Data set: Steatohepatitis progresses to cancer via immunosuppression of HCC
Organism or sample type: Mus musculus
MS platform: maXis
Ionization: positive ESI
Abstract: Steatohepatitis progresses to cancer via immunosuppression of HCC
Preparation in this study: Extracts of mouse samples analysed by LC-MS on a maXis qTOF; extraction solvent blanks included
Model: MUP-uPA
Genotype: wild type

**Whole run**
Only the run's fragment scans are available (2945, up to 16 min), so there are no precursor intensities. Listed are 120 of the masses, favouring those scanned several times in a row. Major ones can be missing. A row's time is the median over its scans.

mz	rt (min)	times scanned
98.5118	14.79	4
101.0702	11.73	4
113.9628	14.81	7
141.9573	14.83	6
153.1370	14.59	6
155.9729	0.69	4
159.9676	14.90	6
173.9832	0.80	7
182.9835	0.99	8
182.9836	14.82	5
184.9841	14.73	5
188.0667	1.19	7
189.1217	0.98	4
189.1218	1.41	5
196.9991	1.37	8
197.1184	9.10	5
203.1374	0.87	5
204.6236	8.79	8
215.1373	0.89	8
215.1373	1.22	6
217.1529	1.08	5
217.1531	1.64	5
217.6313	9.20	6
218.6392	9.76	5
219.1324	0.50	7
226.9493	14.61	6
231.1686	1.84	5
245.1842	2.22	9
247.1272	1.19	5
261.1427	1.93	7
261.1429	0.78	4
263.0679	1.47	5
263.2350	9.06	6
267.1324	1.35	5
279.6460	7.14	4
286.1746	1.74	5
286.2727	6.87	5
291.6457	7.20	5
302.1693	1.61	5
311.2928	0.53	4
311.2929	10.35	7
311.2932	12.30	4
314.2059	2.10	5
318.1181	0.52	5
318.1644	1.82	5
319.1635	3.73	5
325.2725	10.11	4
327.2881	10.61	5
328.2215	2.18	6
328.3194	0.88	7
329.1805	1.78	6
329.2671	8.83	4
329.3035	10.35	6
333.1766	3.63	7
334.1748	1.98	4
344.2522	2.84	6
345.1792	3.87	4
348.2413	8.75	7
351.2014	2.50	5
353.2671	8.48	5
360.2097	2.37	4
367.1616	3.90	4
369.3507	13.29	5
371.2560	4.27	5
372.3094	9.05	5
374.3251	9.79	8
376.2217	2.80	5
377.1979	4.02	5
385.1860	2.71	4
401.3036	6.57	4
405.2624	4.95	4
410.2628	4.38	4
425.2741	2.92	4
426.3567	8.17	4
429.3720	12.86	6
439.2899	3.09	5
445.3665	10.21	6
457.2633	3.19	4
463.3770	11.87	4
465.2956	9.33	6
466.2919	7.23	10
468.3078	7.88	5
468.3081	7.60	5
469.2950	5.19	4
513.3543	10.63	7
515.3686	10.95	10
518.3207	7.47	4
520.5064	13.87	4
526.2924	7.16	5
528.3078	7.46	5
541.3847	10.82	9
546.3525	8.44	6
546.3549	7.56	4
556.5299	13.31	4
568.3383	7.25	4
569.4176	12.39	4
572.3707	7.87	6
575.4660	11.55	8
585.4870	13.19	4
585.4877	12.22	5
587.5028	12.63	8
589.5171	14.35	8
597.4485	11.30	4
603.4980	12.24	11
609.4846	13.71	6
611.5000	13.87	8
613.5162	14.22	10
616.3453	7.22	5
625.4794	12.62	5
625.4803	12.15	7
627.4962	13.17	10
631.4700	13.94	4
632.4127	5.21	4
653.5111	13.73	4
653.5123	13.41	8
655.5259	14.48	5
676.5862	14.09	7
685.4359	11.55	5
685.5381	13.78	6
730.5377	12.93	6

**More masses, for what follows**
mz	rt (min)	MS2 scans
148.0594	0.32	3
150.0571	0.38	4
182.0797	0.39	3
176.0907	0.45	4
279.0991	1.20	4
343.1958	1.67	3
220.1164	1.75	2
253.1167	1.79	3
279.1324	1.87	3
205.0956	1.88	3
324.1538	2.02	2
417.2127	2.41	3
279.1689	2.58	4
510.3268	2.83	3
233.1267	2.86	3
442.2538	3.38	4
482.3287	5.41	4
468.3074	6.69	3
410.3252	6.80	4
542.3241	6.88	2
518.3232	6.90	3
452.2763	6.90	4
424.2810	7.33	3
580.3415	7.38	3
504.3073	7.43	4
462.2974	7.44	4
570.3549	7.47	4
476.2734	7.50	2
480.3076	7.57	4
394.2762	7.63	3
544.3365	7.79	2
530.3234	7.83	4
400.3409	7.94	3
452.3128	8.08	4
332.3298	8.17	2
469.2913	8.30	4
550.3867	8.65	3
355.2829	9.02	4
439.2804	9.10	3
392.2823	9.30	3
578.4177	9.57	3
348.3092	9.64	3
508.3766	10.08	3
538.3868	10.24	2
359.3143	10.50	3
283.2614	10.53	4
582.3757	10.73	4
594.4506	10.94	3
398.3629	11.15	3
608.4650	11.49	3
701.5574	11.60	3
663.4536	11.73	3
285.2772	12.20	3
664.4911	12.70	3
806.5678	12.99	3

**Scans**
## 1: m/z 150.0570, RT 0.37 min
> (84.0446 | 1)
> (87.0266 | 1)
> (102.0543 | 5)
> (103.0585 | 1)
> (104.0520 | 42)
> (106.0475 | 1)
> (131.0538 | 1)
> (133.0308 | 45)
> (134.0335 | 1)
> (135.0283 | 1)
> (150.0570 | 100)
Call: [M+H]+ of C5H11NO2S: Methionine, CSCCC(N)C(=O)O. (p = 0.91). Class: Carboxylic acids and derivatives.
Structure candidates for C5H11NO2S [M+H]+, most likely first:
- Methionine, CSCCC(N)C(=O)O (0.91)
- something else (0.09)
Fragment ions:
- m/z 102.0543 C4H8NO2+ loss of CH4S
- m/z 104.0520 C4H10NS+ loss of CH2O2
- m/z 133.0308 C5H9O2S+ loss of NH3
- m/z 150.0570 precursor

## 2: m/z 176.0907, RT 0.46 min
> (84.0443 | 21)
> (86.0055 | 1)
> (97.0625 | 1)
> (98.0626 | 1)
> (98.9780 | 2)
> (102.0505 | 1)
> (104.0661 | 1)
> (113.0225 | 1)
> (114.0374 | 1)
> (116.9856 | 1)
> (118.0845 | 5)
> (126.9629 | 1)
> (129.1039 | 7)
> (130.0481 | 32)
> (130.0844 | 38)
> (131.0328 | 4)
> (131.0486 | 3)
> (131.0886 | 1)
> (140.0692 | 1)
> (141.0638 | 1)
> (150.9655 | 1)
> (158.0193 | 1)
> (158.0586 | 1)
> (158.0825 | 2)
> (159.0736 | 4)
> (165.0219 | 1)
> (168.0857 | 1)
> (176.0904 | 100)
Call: Tentatively Poly(gamma-ethyl L-glutamate), CCOC(=O)CCC(N)C(=O)O (C7H13NO4, [M+H]+). (p = 0.68). Class: Carboxylic acids and derivatives.
Structure candidates for C7H13NO4 [M+H]+, most likely first:
- Poly(gamma-ethyl L-glutamate), CCOC(=O)CCC(N)C(=O)O (0.68)
- something else (0.32)
Fragment ions:
- m/z 84.0443 C4H6NO+ loss of C3H8O3
- m/z 118.0845 C5H12NO2+ loss of C2H2O2
- m/z 130.0481 C5H8NO3+ loss of C2H6O
- m/z 130.0844 C6H12NO2+ loss of CH2O2
- m/z 131.0328 C5H7O4+ loss of C2H7N
- m/z 176.0904 precursor

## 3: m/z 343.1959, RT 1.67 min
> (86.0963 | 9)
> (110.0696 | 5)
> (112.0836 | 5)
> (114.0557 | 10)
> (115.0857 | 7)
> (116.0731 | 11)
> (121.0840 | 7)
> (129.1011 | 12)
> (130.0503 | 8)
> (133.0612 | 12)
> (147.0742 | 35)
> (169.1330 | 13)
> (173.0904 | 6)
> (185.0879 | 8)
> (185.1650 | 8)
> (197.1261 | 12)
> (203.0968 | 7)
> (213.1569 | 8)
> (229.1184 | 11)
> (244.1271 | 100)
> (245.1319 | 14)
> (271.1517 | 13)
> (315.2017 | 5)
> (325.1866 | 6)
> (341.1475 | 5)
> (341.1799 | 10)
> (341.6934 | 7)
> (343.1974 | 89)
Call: [M+H]+ of C15H26N4O5; a weak lead is Val-Pro-Gln, CC(C)C(N)C(=O)N1CCCC1C(=O)NC(CCC(N)=O)C(=O)O or something close to it. (p = 0.61).
Fragment ions:
- m/z 86.0963 C5H12N+
- m/z 110.0696 C5H8N3+
- m/z 114.0557 C5H8NO2+
- m/z 115.0857 C5H11N2O+
- m/z 129.1011 C6H13N2O+
- m/z 130.0503 C5H8NO3+
- m/z 133.0612 C4H9N2O3+
- m/z 147.0742 C5H11N2O3+
- m/z 169.1330 C9H17N2O+
- m/z 173.0904 C7H13N2O3+
- m/z 185.1650 C10H21N2O+
- m/z 197.1261 C10H17N2O2+
- m/z 213.1569 C11H21N2O2+
- m/z 229.1184 C10H17N2O4+
- m/z 244.1271 C10H18N3O4+ loss of C5H9NO
- m/z 315.2017 C14H27N4O4+ loss of CO
- m/z 325.1866 C15H25N4O4+ loss of H2O
- m/z 343.1974 precursor

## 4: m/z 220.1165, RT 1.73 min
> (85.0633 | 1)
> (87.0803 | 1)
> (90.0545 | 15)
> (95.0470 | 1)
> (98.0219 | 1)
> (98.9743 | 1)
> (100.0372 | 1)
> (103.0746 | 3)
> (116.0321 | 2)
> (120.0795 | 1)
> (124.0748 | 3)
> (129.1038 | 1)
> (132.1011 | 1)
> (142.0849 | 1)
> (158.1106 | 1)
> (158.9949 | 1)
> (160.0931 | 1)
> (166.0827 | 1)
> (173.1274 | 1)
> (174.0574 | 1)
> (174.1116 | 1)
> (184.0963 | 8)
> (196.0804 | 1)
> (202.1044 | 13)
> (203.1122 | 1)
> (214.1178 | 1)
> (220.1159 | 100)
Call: Putatively pantothenic acid (C9H17NO5, [M+H]+): CC(C)(CO)C(O)C(=O)NCCC(=O)O. (Organic oxygen compounds > Organooxygen compounds).
Fragment ions:
- m/z 85.0633 C5H9O+
- m/z 87.0803 C5H11O+
- m/z 90.0545 C3H8NO2+
- m/z 95.0470 C6H7O+
- m/z 98.0219 C4H4NO2+
- m/z 100.0372 C4H6NO2+
- m/z 103.0746 C5H11O2+ (piece *C(O)C(C)(C)CO)
- m/z 116.0321 C4H6NO3+ (piece *C(=O)NCCC(=O)O)
- m/z 124.0748 C7H10NO+
- m/z 142.0849 C7H12NO2+ loss of C2H6O3
- m/z 174.1116 C8H16NO3+ loss of CH2O2
- m/z 184.0963 C9H14NO3+ loss of 2 H2O
- m/z 202.1044 C9H16NO4+ loss of H2O
- m/z 220.1159 precursor

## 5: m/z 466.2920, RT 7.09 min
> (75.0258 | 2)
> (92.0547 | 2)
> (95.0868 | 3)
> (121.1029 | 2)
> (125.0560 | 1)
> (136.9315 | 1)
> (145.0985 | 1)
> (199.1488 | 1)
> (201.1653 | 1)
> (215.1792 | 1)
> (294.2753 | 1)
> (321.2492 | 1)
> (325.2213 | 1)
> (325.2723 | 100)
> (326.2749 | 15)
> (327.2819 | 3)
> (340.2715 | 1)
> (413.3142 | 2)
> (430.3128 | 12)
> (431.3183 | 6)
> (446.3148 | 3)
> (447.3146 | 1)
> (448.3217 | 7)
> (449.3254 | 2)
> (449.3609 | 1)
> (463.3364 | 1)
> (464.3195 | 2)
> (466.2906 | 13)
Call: Level 3: LPE 17:1 | C22H44NO7P | [M+H]+.
Fragment ions:
- m/z 325.2723 C20H37O3+
- m/z 466.2906 precursor

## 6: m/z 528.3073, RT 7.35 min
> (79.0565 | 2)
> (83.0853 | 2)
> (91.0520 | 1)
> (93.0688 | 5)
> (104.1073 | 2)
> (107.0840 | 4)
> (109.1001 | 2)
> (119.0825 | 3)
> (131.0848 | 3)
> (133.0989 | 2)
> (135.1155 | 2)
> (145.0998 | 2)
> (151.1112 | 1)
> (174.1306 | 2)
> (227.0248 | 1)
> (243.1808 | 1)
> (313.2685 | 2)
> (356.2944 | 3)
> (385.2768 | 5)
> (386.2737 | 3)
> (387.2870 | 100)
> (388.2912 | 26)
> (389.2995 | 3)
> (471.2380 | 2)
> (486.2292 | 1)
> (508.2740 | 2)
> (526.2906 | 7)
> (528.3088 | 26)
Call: lysophosphatidylethanolamine; LPE 22:5; C27H46NO7P; [M+H]+.
Fragment ions:
- m/z 93.0688 C7H9+
- m/z 107.0840 C8H11+
- m/z 387.2870 C25H39O3+
- m/z 528.3088 precursor

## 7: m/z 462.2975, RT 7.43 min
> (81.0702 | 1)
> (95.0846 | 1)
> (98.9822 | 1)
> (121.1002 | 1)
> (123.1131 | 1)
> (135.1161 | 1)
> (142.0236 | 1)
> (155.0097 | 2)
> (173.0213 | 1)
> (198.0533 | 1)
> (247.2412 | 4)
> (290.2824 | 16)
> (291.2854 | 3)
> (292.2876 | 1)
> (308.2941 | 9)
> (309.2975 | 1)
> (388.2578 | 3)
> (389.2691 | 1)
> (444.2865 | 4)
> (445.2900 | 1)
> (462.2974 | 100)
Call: Probably LPE O-18:3, C23H44NO6P, as [M+H]+. (p = 0.87).
Fragment ions:
- m/z 81.0702 C6H9+
- m/z 95.0846 C7H11+
- m/z 121.1002 C9H13+
- m/z 135.1161 C10H15+
- m/z 155.0097 C3H8O5P+
- m/z 247.2412 C18H31+
- m/z 290.2824 C20H36N+
- m/z 308.2941 C20H38NO+
- m/z 388.2578 C20H39NO4P+ loss of C3H6O2
- m/z 444.2865 C23H43NO5P+ loss of H2O
- m/z 462.2974 precursor

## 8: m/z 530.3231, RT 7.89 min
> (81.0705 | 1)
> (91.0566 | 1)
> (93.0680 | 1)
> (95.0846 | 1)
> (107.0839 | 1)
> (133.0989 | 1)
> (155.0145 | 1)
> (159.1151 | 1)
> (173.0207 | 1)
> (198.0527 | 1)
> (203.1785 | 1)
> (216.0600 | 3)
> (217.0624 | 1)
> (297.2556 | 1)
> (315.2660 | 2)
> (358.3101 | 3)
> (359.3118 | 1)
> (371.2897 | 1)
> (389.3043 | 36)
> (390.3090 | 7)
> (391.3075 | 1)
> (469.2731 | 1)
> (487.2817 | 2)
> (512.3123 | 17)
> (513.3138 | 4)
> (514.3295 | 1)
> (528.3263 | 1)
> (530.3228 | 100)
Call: [M+H]+ of LPE 22:4, C27H48NO7P. (p = 0.96).
Fragment ions:
- m/z 216.0600 C5H15NO6P+
- m/z 315.2660 C22H35O+
- m/z 358.3101 C24H40NO+
- m/z 389.3043 C25H41O3+
- m/z 487.2817 C25H44O7P+ loss of C2H5N
- m/z 512.3123 C27H47NO6P+ loss of H2O
- m/z 530.3228 precursor

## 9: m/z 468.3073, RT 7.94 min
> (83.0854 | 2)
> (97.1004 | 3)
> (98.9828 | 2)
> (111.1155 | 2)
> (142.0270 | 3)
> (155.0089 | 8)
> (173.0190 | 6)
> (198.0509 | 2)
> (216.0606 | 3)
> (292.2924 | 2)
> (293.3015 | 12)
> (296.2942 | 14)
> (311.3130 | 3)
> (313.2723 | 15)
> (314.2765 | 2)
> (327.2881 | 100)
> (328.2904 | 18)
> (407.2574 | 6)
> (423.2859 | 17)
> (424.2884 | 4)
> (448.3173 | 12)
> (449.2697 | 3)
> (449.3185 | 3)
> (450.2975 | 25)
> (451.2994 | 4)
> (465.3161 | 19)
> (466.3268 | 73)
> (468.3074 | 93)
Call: Fragments are those of a lysophosphatidylethanolamine. Mass fits LPE 17:0, C22H46NO7P, as [M+H]+.
Fragment ions:
- m/z 155.0089 C3H8O5P+
- m/z 173.0190 C3H10O6P+
- m/z 296.2942 C19H38NO+
- m/z 313.2723 C19H37O3+
- m/z 327.2881 C20H39O3+
- m/z 407.2574 C20H40O6P+ loss of C2H7NO
- m/z 423.2859 C21H44O6P+ loss of CH3NO
- m/z 450.2975 C22H45NO6P+ loss of H2O
- m/z 468.3074 precursor

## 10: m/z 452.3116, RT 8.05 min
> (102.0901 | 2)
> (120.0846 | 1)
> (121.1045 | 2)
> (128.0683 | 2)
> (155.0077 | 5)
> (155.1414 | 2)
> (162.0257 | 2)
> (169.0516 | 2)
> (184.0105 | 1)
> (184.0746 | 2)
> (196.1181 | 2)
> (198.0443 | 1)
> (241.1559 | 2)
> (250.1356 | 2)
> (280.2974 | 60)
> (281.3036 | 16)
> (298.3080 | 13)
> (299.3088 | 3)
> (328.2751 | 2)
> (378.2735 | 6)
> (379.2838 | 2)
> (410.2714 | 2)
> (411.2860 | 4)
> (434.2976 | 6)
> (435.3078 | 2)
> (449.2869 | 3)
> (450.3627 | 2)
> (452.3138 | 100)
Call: Probably LPE O-17:1, C22H46NO6P, as [M+H]+. (p = 0.86).
Fragment ions:
- m/z 155.0077 C3H8O5P+
- m/z 280.2974 C19H38N+
- m/z 298.3080 C19H40NO+
- m/z 378.2735 C19H41NO4P+ loss of C3H6O2
- m/z 411.2860 C20H44O6P+ loss of C2H3N
- m/z 434.2976 C22H45NO5P+ loss of H2O
- m/z 452.3138 precursor

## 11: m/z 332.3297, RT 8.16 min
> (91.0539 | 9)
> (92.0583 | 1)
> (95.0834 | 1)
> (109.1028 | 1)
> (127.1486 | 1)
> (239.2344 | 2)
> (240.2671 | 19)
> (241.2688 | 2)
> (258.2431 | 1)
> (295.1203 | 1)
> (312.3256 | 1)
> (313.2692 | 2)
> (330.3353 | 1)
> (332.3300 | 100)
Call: [M]+ of C23H42N: Benzyl-dimethyl-tetradecylammonium, CCCCCCCCCCCCCC[N+](C)(C)Cc1ccccc1, or an isomer much like it. (p = 0.95). Class: Benzene and substituted derivatives.
Fragment ions:
- m/z 91.0539 C7H7+
- m/z 95.0834 C7H11+
- m/z 240.2671 C16H34N+ loss of C7H8
- m/z 332.3300 precursor

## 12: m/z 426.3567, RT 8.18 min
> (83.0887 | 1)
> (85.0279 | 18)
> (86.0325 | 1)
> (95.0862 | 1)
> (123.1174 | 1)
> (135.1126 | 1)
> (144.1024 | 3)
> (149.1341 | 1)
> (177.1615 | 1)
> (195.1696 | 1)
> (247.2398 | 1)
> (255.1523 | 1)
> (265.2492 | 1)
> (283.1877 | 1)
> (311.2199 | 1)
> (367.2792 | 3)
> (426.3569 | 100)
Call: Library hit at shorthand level: CAR 18:1 | C25H47NO4 | [M+H]+. Class: acylcarnitine.
Fragment ions:
- m/z 85.0279 C4H5O2+
- m/z 95.0862 C7H11+
- m/z 144.1024 C7H14NO2+
- m/z 247.2398 C18H31+
- m/z 265.2492 C18H33O+
- m/z 283.1877 C16H27O4+
- m/z 311.2199 C18H31O4+
- m/z 367.2792 C22H39O4+ loss of C3H9N
- m/z 426.3569 precursor

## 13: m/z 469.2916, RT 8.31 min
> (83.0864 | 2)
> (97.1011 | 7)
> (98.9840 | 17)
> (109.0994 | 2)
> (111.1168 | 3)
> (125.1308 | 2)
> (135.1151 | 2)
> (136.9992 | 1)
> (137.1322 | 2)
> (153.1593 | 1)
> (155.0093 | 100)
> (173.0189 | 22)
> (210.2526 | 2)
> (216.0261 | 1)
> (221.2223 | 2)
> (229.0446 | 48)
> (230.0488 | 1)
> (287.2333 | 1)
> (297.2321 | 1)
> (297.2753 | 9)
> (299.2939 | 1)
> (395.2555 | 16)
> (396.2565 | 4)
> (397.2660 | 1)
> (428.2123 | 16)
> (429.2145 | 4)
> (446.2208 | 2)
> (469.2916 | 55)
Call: [M+H]+ of LPG O-16:1, C22H45O8P. (p = 0.93).
Fragment ions:
- m/z 97.1011 C7H13+
- m/z 98.9840 H4O4P+
- m/z 155.0093 C3H8O5P+
- m/z 173.0189 C3H10O6P+
- m/z 229.0446 C6H14O7P+
- m/z 297.2753 C19H37O2+
- m/z 395.2555 C19H40O6P+ loss of C3H6O2
- m/z 469.2916 precursor

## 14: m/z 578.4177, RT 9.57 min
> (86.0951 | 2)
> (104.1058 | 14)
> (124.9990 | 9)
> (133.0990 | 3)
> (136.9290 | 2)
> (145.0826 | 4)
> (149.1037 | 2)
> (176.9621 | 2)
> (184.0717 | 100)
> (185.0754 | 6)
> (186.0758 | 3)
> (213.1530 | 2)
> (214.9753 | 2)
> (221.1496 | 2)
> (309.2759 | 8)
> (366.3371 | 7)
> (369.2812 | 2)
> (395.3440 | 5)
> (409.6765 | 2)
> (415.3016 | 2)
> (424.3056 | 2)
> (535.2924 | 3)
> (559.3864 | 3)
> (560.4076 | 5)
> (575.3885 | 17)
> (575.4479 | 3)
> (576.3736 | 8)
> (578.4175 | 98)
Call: [M+H]+ of LPC 22:1, C30H60NO7P (rule-based lipid annotation).
Fragment ions:
- m/z 104.1058 C5H14NO+
- m/z 124.9990 C2H6O4P+
- m/z 184.0717 C5H15NO4P+
- m/z 309.2759 C20H37O2+
- m/z 366.3371 C23H44NO2+
- m/z 560.4076 C30H59NO6P+ loss of H2O
- m/z 578.4175 precursor

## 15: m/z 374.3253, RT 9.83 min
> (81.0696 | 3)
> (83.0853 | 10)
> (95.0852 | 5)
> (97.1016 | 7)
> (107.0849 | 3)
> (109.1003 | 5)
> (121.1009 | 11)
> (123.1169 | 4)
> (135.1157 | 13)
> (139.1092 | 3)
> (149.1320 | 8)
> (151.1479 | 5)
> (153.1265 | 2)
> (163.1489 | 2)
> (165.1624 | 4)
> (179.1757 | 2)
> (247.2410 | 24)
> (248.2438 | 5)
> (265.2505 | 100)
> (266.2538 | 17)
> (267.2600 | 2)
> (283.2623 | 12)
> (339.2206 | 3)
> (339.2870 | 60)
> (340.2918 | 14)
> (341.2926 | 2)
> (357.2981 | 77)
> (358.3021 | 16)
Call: [M+NH4]+ of MG 18:1, C21H40O4. (p = 0.93).
Fragment ions:
- m/z 83.0853 C6H11+
- m/z 95.0852 C7H11+
- m/z 97.1016 C7H13+
- m/z 109.1003 C8H13+
- m/z 121.1009 C9H13+
- m/z 135.1157 C10H15+
- m/z 149.1320 C11H17+
- m/z 151.1479 C11H19+
- m/z 165.1624 C12H21+
- m/z 247.2410 C18H31+
- m/z 265.2505 C18H33O+
- m/z 283.2623 C18H35O2+ loss of C3H9NO2
- m/z 339.2870 C21H39O3+ loss of H2O + NH3
- m/z 357.2981 C21H41O4+ loss of NH3

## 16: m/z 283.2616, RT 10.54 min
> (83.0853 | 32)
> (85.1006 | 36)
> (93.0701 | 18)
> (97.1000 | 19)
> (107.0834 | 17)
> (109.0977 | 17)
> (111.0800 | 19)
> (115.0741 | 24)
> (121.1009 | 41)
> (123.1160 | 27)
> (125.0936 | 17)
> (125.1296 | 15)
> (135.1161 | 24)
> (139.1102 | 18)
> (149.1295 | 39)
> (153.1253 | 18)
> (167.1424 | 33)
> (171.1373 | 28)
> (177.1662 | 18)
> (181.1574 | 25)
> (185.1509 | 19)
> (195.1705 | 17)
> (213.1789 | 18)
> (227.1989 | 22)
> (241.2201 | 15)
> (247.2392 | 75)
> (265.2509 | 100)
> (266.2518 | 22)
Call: [M+H]+ of C18H34O2. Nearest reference: FA 18:1; the fit is partial.
Fragment ions:
- m/z 97.1000 C7H13+
- m/z 107.0834 C8H11+
- m/z 111.0800 C7H11O+
- m/z 115.0741 C6H11O2+
- m/z 121.1009 C9H13+
- m/z 123.1160 C9H15+
- m/z 125.0936 C8H13O+
- m/z 135.1161 C10H15+
- m/z 139.1102 C9H15O+
- m/z 153.1253 C10H17O+
- m/z 167.1424 C11H19O+
- m/z 171.1373 C10H19O2+
- m/z 181.1574 C12H21O+
- m/z 185.1509 C11H21O2+ loss of C7H14
- m/z 247.2392 C18H31+ loss of 2 H2O
- m/z 265.2509 C18H33O+ loss of H2O

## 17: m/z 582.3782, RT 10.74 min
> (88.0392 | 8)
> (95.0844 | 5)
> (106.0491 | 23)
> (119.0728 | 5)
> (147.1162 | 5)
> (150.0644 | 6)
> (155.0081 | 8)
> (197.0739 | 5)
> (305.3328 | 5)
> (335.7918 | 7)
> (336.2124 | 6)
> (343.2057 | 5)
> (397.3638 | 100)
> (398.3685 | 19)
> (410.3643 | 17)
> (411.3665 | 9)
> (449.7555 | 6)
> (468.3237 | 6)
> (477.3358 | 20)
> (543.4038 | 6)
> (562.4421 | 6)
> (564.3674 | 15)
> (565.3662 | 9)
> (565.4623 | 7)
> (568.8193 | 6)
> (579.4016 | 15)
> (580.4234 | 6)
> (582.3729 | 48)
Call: Probably LPS 22:0, C28H56NO9P, as [M+H]+. (p = 0.82).
Fragment ions:
- m/z 88.0392 C3H6NO2+
- m/z 95.0844 C7H11+
- m/z 106.0491 C3H8NO3+
- m/z 147.1162 C11H15+
- m/z 155.0081 C3H8O5P+
- m/z 343.2057 C18H31O6+
- m/z 397.3638 C25H49O3+
- m/z 468.3237 C26H47NO4P+
- m/z 564.3674 C28H55NO8P+ loss of H2O
- m/z 582.3729 precursor

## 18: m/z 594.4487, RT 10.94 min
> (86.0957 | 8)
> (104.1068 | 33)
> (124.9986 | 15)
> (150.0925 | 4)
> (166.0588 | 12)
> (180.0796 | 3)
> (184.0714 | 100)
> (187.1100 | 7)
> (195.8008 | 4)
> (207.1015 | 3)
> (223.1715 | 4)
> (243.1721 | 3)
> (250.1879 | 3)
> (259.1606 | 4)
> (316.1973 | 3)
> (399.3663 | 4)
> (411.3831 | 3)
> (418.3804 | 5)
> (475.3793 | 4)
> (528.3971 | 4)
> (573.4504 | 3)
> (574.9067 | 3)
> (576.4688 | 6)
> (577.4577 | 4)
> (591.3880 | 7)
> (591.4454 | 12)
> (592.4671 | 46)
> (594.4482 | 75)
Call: [M+H]+ of LPC 23:0, C31H64NO7P (rule-based lipid annotation).
Fragment ions:
- m/z 86.0957 C5H12N+
- m/z 104.1068 C5H14NO+
- m/z 124.9986 C2H6O4P+
- m/z 184.0714 C5H15NO4P+
- m/z 187.1100 C13H15O+
- m/z 475.3793 C30H51O4+
- m/z 594.4482 precursor

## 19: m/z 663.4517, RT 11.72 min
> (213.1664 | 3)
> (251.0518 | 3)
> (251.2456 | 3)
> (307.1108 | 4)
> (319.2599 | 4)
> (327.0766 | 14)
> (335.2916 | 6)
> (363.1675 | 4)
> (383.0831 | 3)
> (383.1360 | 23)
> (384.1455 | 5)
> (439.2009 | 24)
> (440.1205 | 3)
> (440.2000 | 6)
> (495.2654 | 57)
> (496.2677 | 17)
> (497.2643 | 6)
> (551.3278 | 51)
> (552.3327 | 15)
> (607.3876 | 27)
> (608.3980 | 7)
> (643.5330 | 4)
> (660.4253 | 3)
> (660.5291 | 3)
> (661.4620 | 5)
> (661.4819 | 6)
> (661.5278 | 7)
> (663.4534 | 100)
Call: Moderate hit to Tris(2,4-di-tert-butylphenyl)phosphate, CC(C)(C)c1ccc(OP(=O)(Oc2ccc(C(C)(C)C)cc2C(C)(C)C)Oc2ccc(C(C)(C)C)cc2C(C)(C)C)c(C(C)(C)C)c1; C42H63O4P as [M+H]+. The formula is firmer than the structure.
Fragment ions:
- m/z 383.1360 C22H24O4P+
- m/z 439.2009 C26H32O4P+
- m/z 495.2654 C30H40O4P+
- m/z 551.3278 C34H48O4P+
- m/z 607.3876 C38H56O4P+ loss of C4H8
- m/z 663.4534 precursor

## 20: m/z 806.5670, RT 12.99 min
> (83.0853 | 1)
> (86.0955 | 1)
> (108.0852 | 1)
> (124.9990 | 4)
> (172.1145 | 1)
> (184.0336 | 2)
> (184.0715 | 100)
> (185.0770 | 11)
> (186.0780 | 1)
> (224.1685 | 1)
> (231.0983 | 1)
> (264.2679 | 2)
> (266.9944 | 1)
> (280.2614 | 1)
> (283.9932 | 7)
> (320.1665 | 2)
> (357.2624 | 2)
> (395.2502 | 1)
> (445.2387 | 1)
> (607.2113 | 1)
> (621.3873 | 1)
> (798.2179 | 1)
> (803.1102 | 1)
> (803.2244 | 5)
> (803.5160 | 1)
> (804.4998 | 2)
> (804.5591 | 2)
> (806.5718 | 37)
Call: [M+H]+ of PC 38:6, C46H80NO8P (rule-based lipid annotation).
Fragment ions:
- m/z 184.0715 C5H15NO4P+
- m/z 283.9932 C10H7NO7P+
- m/z 806.5718 precursor

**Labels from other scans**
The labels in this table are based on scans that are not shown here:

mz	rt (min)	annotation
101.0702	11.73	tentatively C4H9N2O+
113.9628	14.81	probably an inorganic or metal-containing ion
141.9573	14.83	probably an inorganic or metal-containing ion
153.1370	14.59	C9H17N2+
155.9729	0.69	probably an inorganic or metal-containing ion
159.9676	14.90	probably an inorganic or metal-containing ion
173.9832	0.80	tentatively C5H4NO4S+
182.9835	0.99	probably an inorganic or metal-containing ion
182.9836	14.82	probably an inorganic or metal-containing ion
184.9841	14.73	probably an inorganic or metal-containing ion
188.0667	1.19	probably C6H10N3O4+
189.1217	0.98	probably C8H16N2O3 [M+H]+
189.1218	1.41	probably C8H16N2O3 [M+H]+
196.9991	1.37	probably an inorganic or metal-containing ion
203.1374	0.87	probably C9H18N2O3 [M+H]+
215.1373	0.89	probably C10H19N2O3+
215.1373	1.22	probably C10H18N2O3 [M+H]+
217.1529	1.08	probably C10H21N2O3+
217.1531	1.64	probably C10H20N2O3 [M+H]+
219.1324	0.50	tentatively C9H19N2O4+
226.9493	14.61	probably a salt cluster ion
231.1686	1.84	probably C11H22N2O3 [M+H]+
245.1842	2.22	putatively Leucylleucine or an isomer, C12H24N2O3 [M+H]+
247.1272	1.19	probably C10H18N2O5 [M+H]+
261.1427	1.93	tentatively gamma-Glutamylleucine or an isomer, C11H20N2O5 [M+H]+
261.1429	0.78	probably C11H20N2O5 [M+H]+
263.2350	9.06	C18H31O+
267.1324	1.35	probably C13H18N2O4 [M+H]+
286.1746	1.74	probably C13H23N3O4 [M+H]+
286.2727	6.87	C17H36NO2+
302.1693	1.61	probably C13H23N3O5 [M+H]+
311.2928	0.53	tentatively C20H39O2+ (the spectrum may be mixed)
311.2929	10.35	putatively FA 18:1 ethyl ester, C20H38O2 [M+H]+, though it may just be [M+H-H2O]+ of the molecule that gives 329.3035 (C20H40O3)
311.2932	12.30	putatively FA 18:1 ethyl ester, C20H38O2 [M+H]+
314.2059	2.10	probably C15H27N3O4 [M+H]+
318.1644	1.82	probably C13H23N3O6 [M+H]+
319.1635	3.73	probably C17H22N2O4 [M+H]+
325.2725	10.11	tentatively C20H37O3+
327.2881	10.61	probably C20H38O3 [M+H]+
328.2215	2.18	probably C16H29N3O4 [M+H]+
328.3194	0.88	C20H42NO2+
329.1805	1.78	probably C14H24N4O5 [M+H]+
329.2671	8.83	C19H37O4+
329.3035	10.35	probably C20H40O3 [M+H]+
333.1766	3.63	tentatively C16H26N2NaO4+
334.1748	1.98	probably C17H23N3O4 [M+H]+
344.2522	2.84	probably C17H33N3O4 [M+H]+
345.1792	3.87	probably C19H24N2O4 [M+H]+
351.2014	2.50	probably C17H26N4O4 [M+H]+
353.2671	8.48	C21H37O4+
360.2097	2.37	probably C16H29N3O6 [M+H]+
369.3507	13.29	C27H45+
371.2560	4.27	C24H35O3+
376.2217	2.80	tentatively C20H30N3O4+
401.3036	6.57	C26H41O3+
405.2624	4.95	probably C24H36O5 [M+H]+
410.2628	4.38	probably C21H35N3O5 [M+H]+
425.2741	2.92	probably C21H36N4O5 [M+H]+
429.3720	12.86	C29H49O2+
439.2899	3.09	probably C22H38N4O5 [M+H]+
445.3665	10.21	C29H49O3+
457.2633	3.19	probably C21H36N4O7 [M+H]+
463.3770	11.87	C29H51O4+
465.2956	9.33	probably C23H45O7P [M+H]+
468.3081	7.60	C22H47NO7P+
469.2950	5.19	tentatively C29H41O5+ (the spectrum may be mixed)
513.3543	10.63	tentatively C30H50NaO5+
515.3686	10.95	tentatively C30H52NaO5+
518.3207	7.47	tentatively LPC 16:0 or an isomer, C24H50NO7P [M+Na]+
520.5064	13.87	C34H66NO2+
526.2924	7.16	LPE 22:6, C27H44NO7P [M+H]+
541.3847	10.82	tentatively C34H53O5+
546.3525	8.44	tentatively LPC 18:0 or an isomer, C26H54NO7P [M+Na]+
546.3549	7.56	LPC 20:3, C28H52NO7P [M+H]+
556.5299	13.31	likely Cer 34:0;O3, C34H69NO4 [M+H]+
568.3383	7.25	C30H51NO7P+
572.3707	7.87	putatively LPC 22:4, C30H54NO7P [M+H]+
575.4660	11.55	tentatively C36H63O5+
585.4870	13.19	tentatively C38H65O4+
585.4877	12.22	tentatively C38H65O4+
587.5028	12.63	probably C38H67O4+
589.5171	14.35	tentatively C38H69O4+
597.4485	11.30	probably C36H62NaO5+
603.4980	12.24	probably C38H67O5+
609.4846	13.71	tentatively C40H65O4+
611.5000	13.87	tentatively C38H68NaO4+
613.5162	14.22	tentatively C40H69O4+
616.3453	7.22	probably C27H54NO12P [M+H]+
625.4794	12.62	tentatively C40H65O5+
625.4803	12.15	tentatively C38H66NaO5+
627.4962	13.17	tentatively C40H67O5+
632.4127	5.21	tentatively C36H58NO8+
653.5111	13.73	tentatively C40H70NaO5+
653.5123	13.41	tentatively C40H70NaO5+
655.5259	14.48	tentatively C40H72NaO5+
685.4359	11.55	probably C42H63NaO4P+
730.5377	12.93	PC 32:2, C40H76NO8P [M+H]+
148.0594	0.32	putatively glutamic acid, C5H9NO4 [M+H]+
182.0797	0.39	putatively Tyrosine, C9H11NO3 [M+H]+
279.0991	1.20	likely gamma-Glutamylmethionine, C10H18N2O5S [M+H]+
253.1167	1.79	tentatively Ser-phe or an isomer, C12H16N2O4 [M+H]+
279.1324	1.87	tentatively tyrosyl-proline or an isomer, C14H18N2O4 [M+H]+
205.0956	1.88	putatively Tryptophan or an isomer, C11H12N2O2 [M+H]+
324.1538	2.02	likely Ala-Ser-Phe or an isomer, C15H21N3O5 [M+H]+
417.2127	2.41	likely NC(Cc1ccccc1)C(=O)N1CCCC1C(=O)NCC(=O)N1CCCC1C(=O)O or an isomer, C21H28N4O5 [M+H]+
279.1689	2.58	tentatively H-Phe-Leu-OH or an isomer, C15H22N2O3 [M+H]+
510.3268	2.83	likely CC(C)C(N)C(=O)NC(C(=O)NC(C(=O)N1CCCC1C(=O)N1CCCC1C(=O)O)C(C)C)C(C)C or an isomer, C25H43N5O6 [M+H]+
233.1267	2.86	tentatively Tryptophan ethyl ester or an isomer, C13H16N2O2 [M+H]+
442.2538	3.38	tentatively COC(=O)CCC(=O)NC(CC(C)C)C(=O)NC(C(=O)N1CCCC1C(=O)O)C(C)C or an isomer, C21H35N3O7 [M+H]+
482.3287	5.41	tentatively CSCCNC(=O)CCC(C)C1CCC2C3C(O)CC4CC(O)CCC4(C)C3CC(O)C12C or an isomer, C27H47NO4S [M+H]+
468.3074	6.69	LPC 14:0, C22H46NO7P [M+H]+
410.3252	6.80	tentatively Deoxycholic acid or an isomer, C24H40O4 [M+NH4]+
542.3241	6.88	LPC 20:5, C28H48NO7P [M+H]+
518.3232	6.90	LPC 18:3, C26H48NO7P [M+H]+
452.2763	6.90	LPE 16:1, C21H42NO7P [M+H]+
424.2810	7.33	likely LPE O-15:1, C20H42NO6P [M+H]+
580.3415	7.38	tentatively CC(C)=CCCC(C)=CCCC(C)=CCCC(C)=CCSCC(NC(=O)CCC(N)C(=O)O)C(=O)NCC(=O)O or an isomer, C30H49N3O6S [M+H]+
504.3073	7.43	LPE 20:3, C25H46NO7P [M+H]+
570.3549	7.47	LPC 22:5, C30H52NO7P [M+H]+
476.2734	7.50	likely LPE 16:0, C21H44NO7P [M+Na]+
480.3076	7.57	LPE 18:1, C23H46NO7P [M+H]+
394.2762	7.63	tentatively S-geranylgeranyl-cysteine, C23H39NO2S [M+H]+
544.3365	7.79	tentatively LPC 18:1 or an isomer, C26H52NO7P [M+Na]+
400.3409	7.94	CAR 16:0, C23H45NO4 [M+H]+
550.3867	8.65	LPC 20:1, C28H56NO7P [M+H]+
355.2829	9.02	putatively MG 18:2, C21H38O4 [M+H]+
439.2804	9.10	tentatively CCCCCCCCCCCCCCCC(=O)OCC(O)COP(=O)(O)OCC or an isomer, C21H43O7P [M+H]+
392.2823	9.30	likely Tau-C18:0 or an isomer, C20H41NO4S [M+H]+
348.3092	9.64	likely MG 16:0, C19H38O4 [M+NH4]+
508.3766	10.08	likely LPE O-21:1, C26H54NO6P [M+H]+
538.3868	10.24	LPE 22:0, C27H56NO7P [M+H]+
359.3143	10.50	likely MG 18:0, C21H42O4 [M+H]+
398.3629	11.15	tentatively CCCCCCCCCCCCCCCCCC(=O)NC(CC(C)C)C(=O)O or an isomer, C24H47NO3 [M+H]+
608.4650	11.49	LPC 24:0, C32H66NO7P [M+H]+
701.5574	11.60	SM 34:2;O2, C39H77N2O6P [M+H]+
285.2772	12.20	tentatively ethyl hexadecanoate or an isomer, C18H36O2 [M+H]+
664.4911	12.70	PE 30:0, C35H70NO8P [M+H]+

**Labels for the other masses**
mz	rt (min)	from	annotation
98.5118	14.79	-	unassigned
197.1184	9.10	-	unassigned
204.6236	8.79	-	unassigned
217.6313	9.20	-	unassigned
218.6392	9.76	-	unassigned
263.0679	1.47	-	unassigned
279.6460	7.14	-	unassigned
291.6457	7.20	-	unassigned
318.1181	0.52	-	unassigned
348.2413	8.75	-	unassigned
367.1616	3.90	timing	probably [M+Na]+ of the molecule that gives 345.1792 (C19H24N2O4)
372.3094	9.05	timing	probably [M+NH4]+ of the molecule that gives 355.2829 (putatively MG 18:2)
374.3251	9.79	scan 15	MG 18:1, C21H40O4 [M+NH4]+
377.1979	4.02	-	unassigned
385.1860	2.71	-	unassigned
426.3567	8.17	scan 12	putatively CAR 18:1, C25H47NO4 [M+H]+
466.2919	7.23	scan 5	LPE 17:1, C22H44NO7P [M+H]+
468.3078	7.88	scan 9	LPE 17:0, C22H46NO7P [M+H]+
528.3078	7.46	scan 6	LPE 22:5, C27H46NO7P [M+H]+
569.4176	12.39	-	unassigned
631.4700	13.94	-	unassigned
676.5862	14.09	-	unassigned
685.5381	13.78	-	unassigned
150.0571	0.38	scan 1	Methionine, C5H11NO2S [M+H]+
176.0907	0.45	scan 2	tentatively Poly(gamma-ethyl L-glutamate), C7H13NO4 [M+H]+
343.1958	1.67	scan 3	tentatively Val-Pro-Gln or an isomer, C15H26N4O5 [M+H]+
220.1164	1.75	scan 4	putatively pantothenic acid, C9H17NO5 [M+H]+
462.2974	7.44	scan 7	likely LPE O-18:3, C23H44NO6P [M+H]+
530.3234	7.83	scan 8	LPE 22:4, C27H48NO7P [M+H]+
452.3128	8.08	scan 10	likely LPE O-17:1, C22H46NO6P [M+H]+
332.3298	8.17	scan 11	Benzyl-dimethyl-tetradecylammonium or an isomer, C23H42N [M]+, usually a lab contaminant
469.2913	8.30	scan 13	LPG O-16:1, C22H45O8P [M+H]+
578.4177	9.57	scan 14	LPC 22:1, C30H60NO7P [M+H]+
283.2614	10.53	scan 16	tentatively FA 18:1 or an isomer, C18H34O2 [M+H]+
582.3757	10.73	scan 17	likely LPS 22:0, C28H56NO9P [M+H]+
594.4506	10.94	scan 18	LPC 23:0, C31H64NO7P [M+H]+
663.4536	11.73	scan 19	tentatively Tris(2,4-di-tert-butylphenyl)phosphate or an isomer, C42H63O4P [M+H]+, usually a lab contaminant
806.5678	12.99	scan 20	PC 38:6, C46H80NO8P [M+H]+

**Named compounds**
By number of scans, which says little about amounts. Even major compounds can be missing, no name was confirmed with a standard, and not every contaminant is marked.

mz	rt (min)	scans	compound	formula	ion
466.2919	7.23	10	LPE 17:1	C22H44NO7P	[M+H]+
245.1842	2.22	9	putatively Leucylleucine or an isomer	C12H24N2O3	[M+H]+
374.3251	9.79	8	MG 18:1	C21H40O4	[M+NH4]+
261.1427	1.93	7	tentatively gamma-Glutamylleucine or an isomer	C11H20N2O5	[M+H]+
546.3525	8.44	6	tentatively LPC 18:0 or an isomer	C26H54NO7P	[M+Na]+
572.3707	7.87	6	putatively LPC 22:4	C30H54NO7P	[M+H]+
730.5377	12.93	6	PC 32:2	C40H76NO8P	[M+H]+
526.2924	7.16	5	LPE 22:6	C27H44NO7P	[M+H]+
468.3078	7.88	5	LPE 17:0	C22H46NO7P	[M+H]+
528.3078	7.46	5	LPE 22:5	C27H46NO7P	[M+H]+
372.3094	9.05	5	putatively MG 18:2	C21H38O4	probably [M+NH4]+
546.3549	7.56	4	LPC 20:3	C28H52NO7P	[M+H]+
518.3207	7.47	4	tentatively LPC 16:0 or an isomer	C24H50NO7P	[M+Na]+
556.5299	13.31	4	likely Cer 34:0;O3	C34H69NO4	[M+H]+
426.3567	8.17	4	putatively CAR 18:1	C25H47NO4	[M+H]+
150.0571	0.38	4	Methionine	C5H11NO2S	[M+H]+
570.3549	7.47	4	LPC 22:5	C30H52NO7P	[M+H]+
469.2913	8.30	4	LPG O-16:1	C22H45O8P	[M+H]+
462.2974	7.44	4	likely LPE O-18:3	C23H44NO6P	[M+H]+
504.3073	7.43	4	LPE 20:3	C25H46NO7P	[M+H]+
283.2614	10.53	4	tentatively FA 18:1 or an isomer	C18H34O2	[M+H]+
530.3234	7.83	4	LPE 22:4	C27H48NO7P	[M+H]+
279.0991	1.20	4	likely gamma-Glutamylmethionine	C10H18N2O5S	[M+H]+
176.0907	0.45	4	tentatively Poly(gamma-ethyl L-glutamate)	C7H13NO4	[M+H]+
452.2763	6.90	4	LPE 16:1	C21H42NO7P	[M+H]+
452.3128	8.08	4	likely LPE O-17:1	C22H46NO6P	[M+H]+
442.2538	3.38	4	tentatively COC(=O)CCC(=O)NC(CC(C)C)C(=O)NC(C(=O)N1CCCC1C(=O)O)C(C)C or an isomer	C21H35N3O7	[M+H]+
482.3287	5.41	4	tentatively CSCCNC(=O)CCC(C)C1CCC2C3C(O)CC4CC(O)CCC4(C)C3CC(O)C12C or an isomer	C27H47NO4S	[M+H]+
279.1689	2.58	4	tentatively H-Phe-Leu-OH or an isomer	C15H22N2O3	[M+H]+
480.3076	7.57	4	LPE 18:1	C23H46NO7P	[M+H]+
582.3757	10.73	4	likely LPS 22:0	C28H56NO9P	[M+H]+
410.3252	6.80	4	tentatively Deoxycholic acid or an isomer	C24H40O4	[M+NH4]+
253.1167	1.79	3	tentatively Ser-phe or an isomer	C12H16N2O4	[M+H]+
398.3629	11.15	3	tentatively CCCCCCCCCCCCCCCCCC(=O)NC(CC(C)C)C(=O)O or an isomer	C24H47NO3	[M+H]+
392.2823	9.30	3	likely Tau-C18:0 or an isomer	C20H41NO4S	[M+H]+
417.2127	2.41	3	likely NC(Cc1ccccc1)C(=O)N1CCCC1C(=O)NCC(=O)N1CCCC1C(=O)O or an isomer	C21H28N4O5	[M+H]+
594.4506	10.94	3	LPC 23:0	C31H64NO7P	[M+H]+
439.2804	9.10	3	tentatively CCCCCCCCCCCCCCCC(=O)OCC(O)COP(=O)(O)OCC or an isomer	C21H43O7P	[M+H]+
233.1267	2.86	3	tentatively Tryptophan ethyl ester or an isomer	C13H16N2O2	[M+H]+
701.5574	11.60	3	SM 34:2;O2	C39H77N2O6P	[M+H]+
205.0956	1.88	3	putatively Tryptophan or an isomer	C11H12N2O2	[M+H]+
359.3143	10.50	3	likely MG 18:0	C21H42O4	[M+H]+
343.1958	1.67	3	tentatively Val-Pro-Gln or an isomer	C15H26N4O5	[M+H]+
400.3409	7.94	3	CAR 16:0	C23H45NO4	[M+H]+
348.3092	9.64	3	likely MG 16:0	C19H38O4	[M+NH4]+
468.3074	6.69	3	LPC 14:0	C22H46NO7P	[M+H]+
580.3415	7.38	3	tentatively CC(C)=CCCC(C)=CCCC(C)=CCCC(C)=CCSCC(NC(=O)CCC(N)C(=O)O)C(=O)NCC(=O)O or an isomer	C30H49N3O6S	[M+H]+
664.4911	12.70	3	PE 30:0	C35H70NO8P	[M+H]+
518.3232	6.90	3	LPC 18:3	C26H48NO7P	[M+H]+
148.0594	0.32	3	putatively glutamic acid	C5H9NO4	[M+H]+
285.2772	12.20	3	tentatively ethyl hexadecanoate or an isomer	C18H36O2	[M+H]+
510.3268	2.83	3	likely CC(C)C(N)C(=O)NC(C(=O)NC(C(=O)N1CCCC1C(=O)N1CCCC1C(=O)O)C(C)C)C(C)C or an isomer	C25H43N5O6	[M+H]+
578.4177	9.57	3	LPC 22:1	C30H60NO7P	[M+H]+
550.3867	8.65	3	LPC 20:1	C28H56NO7P	[M+H]+
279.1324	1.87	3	tentatively tyrosyl-proline or an isomer	C14H18N2O4	[M+H]+
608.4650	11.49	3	LPC 24:0	C32H66NO7P	[M+H]+
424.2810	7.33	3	likely LPE O-15:1	C20H42NO6P	[M+H]+
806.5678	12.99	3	PC 38:6	C46H80NO8P	[M+H]+
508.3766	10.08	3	likely LPE O-21:1	C26H54NO6P	[M+H]+
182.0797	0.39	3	putatively Tyrosine	C9H11NO3	[M+H]+
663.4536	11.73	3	tentatively Tris(2,4-di-tert-butylphenyl)phosphate or an isomer, usually a lab contaminant	C42H63O4P	[M+H]+
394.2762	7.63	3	tentatively S-geranylgeranyl-cysteine	C23H39NO2S	[M+H]+
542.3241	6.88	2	LPC 20:5	C28H48NO7P	[M+H]+
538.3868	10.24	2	LPE 22:0	C27H56NO7P	[M+H]+
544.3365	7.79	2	tentatively LPC 18:1 or an isomer	C26H52NO7P	[M+Na]+
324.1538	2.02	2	likely Ala-Ser-Phe or an isomer	C15H21N3O5	[M+H]+
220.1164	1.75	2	putatively pantothenic acid	C9H17NO5	[M+H]+
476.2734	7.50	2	likely LPE 16:0	C21H44NO7P	[M+Na]+
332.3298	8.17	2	Benzyl-dimethyl-tetradecylammonium or an isomer, usually a lab contaminant	C23H42N	[M]+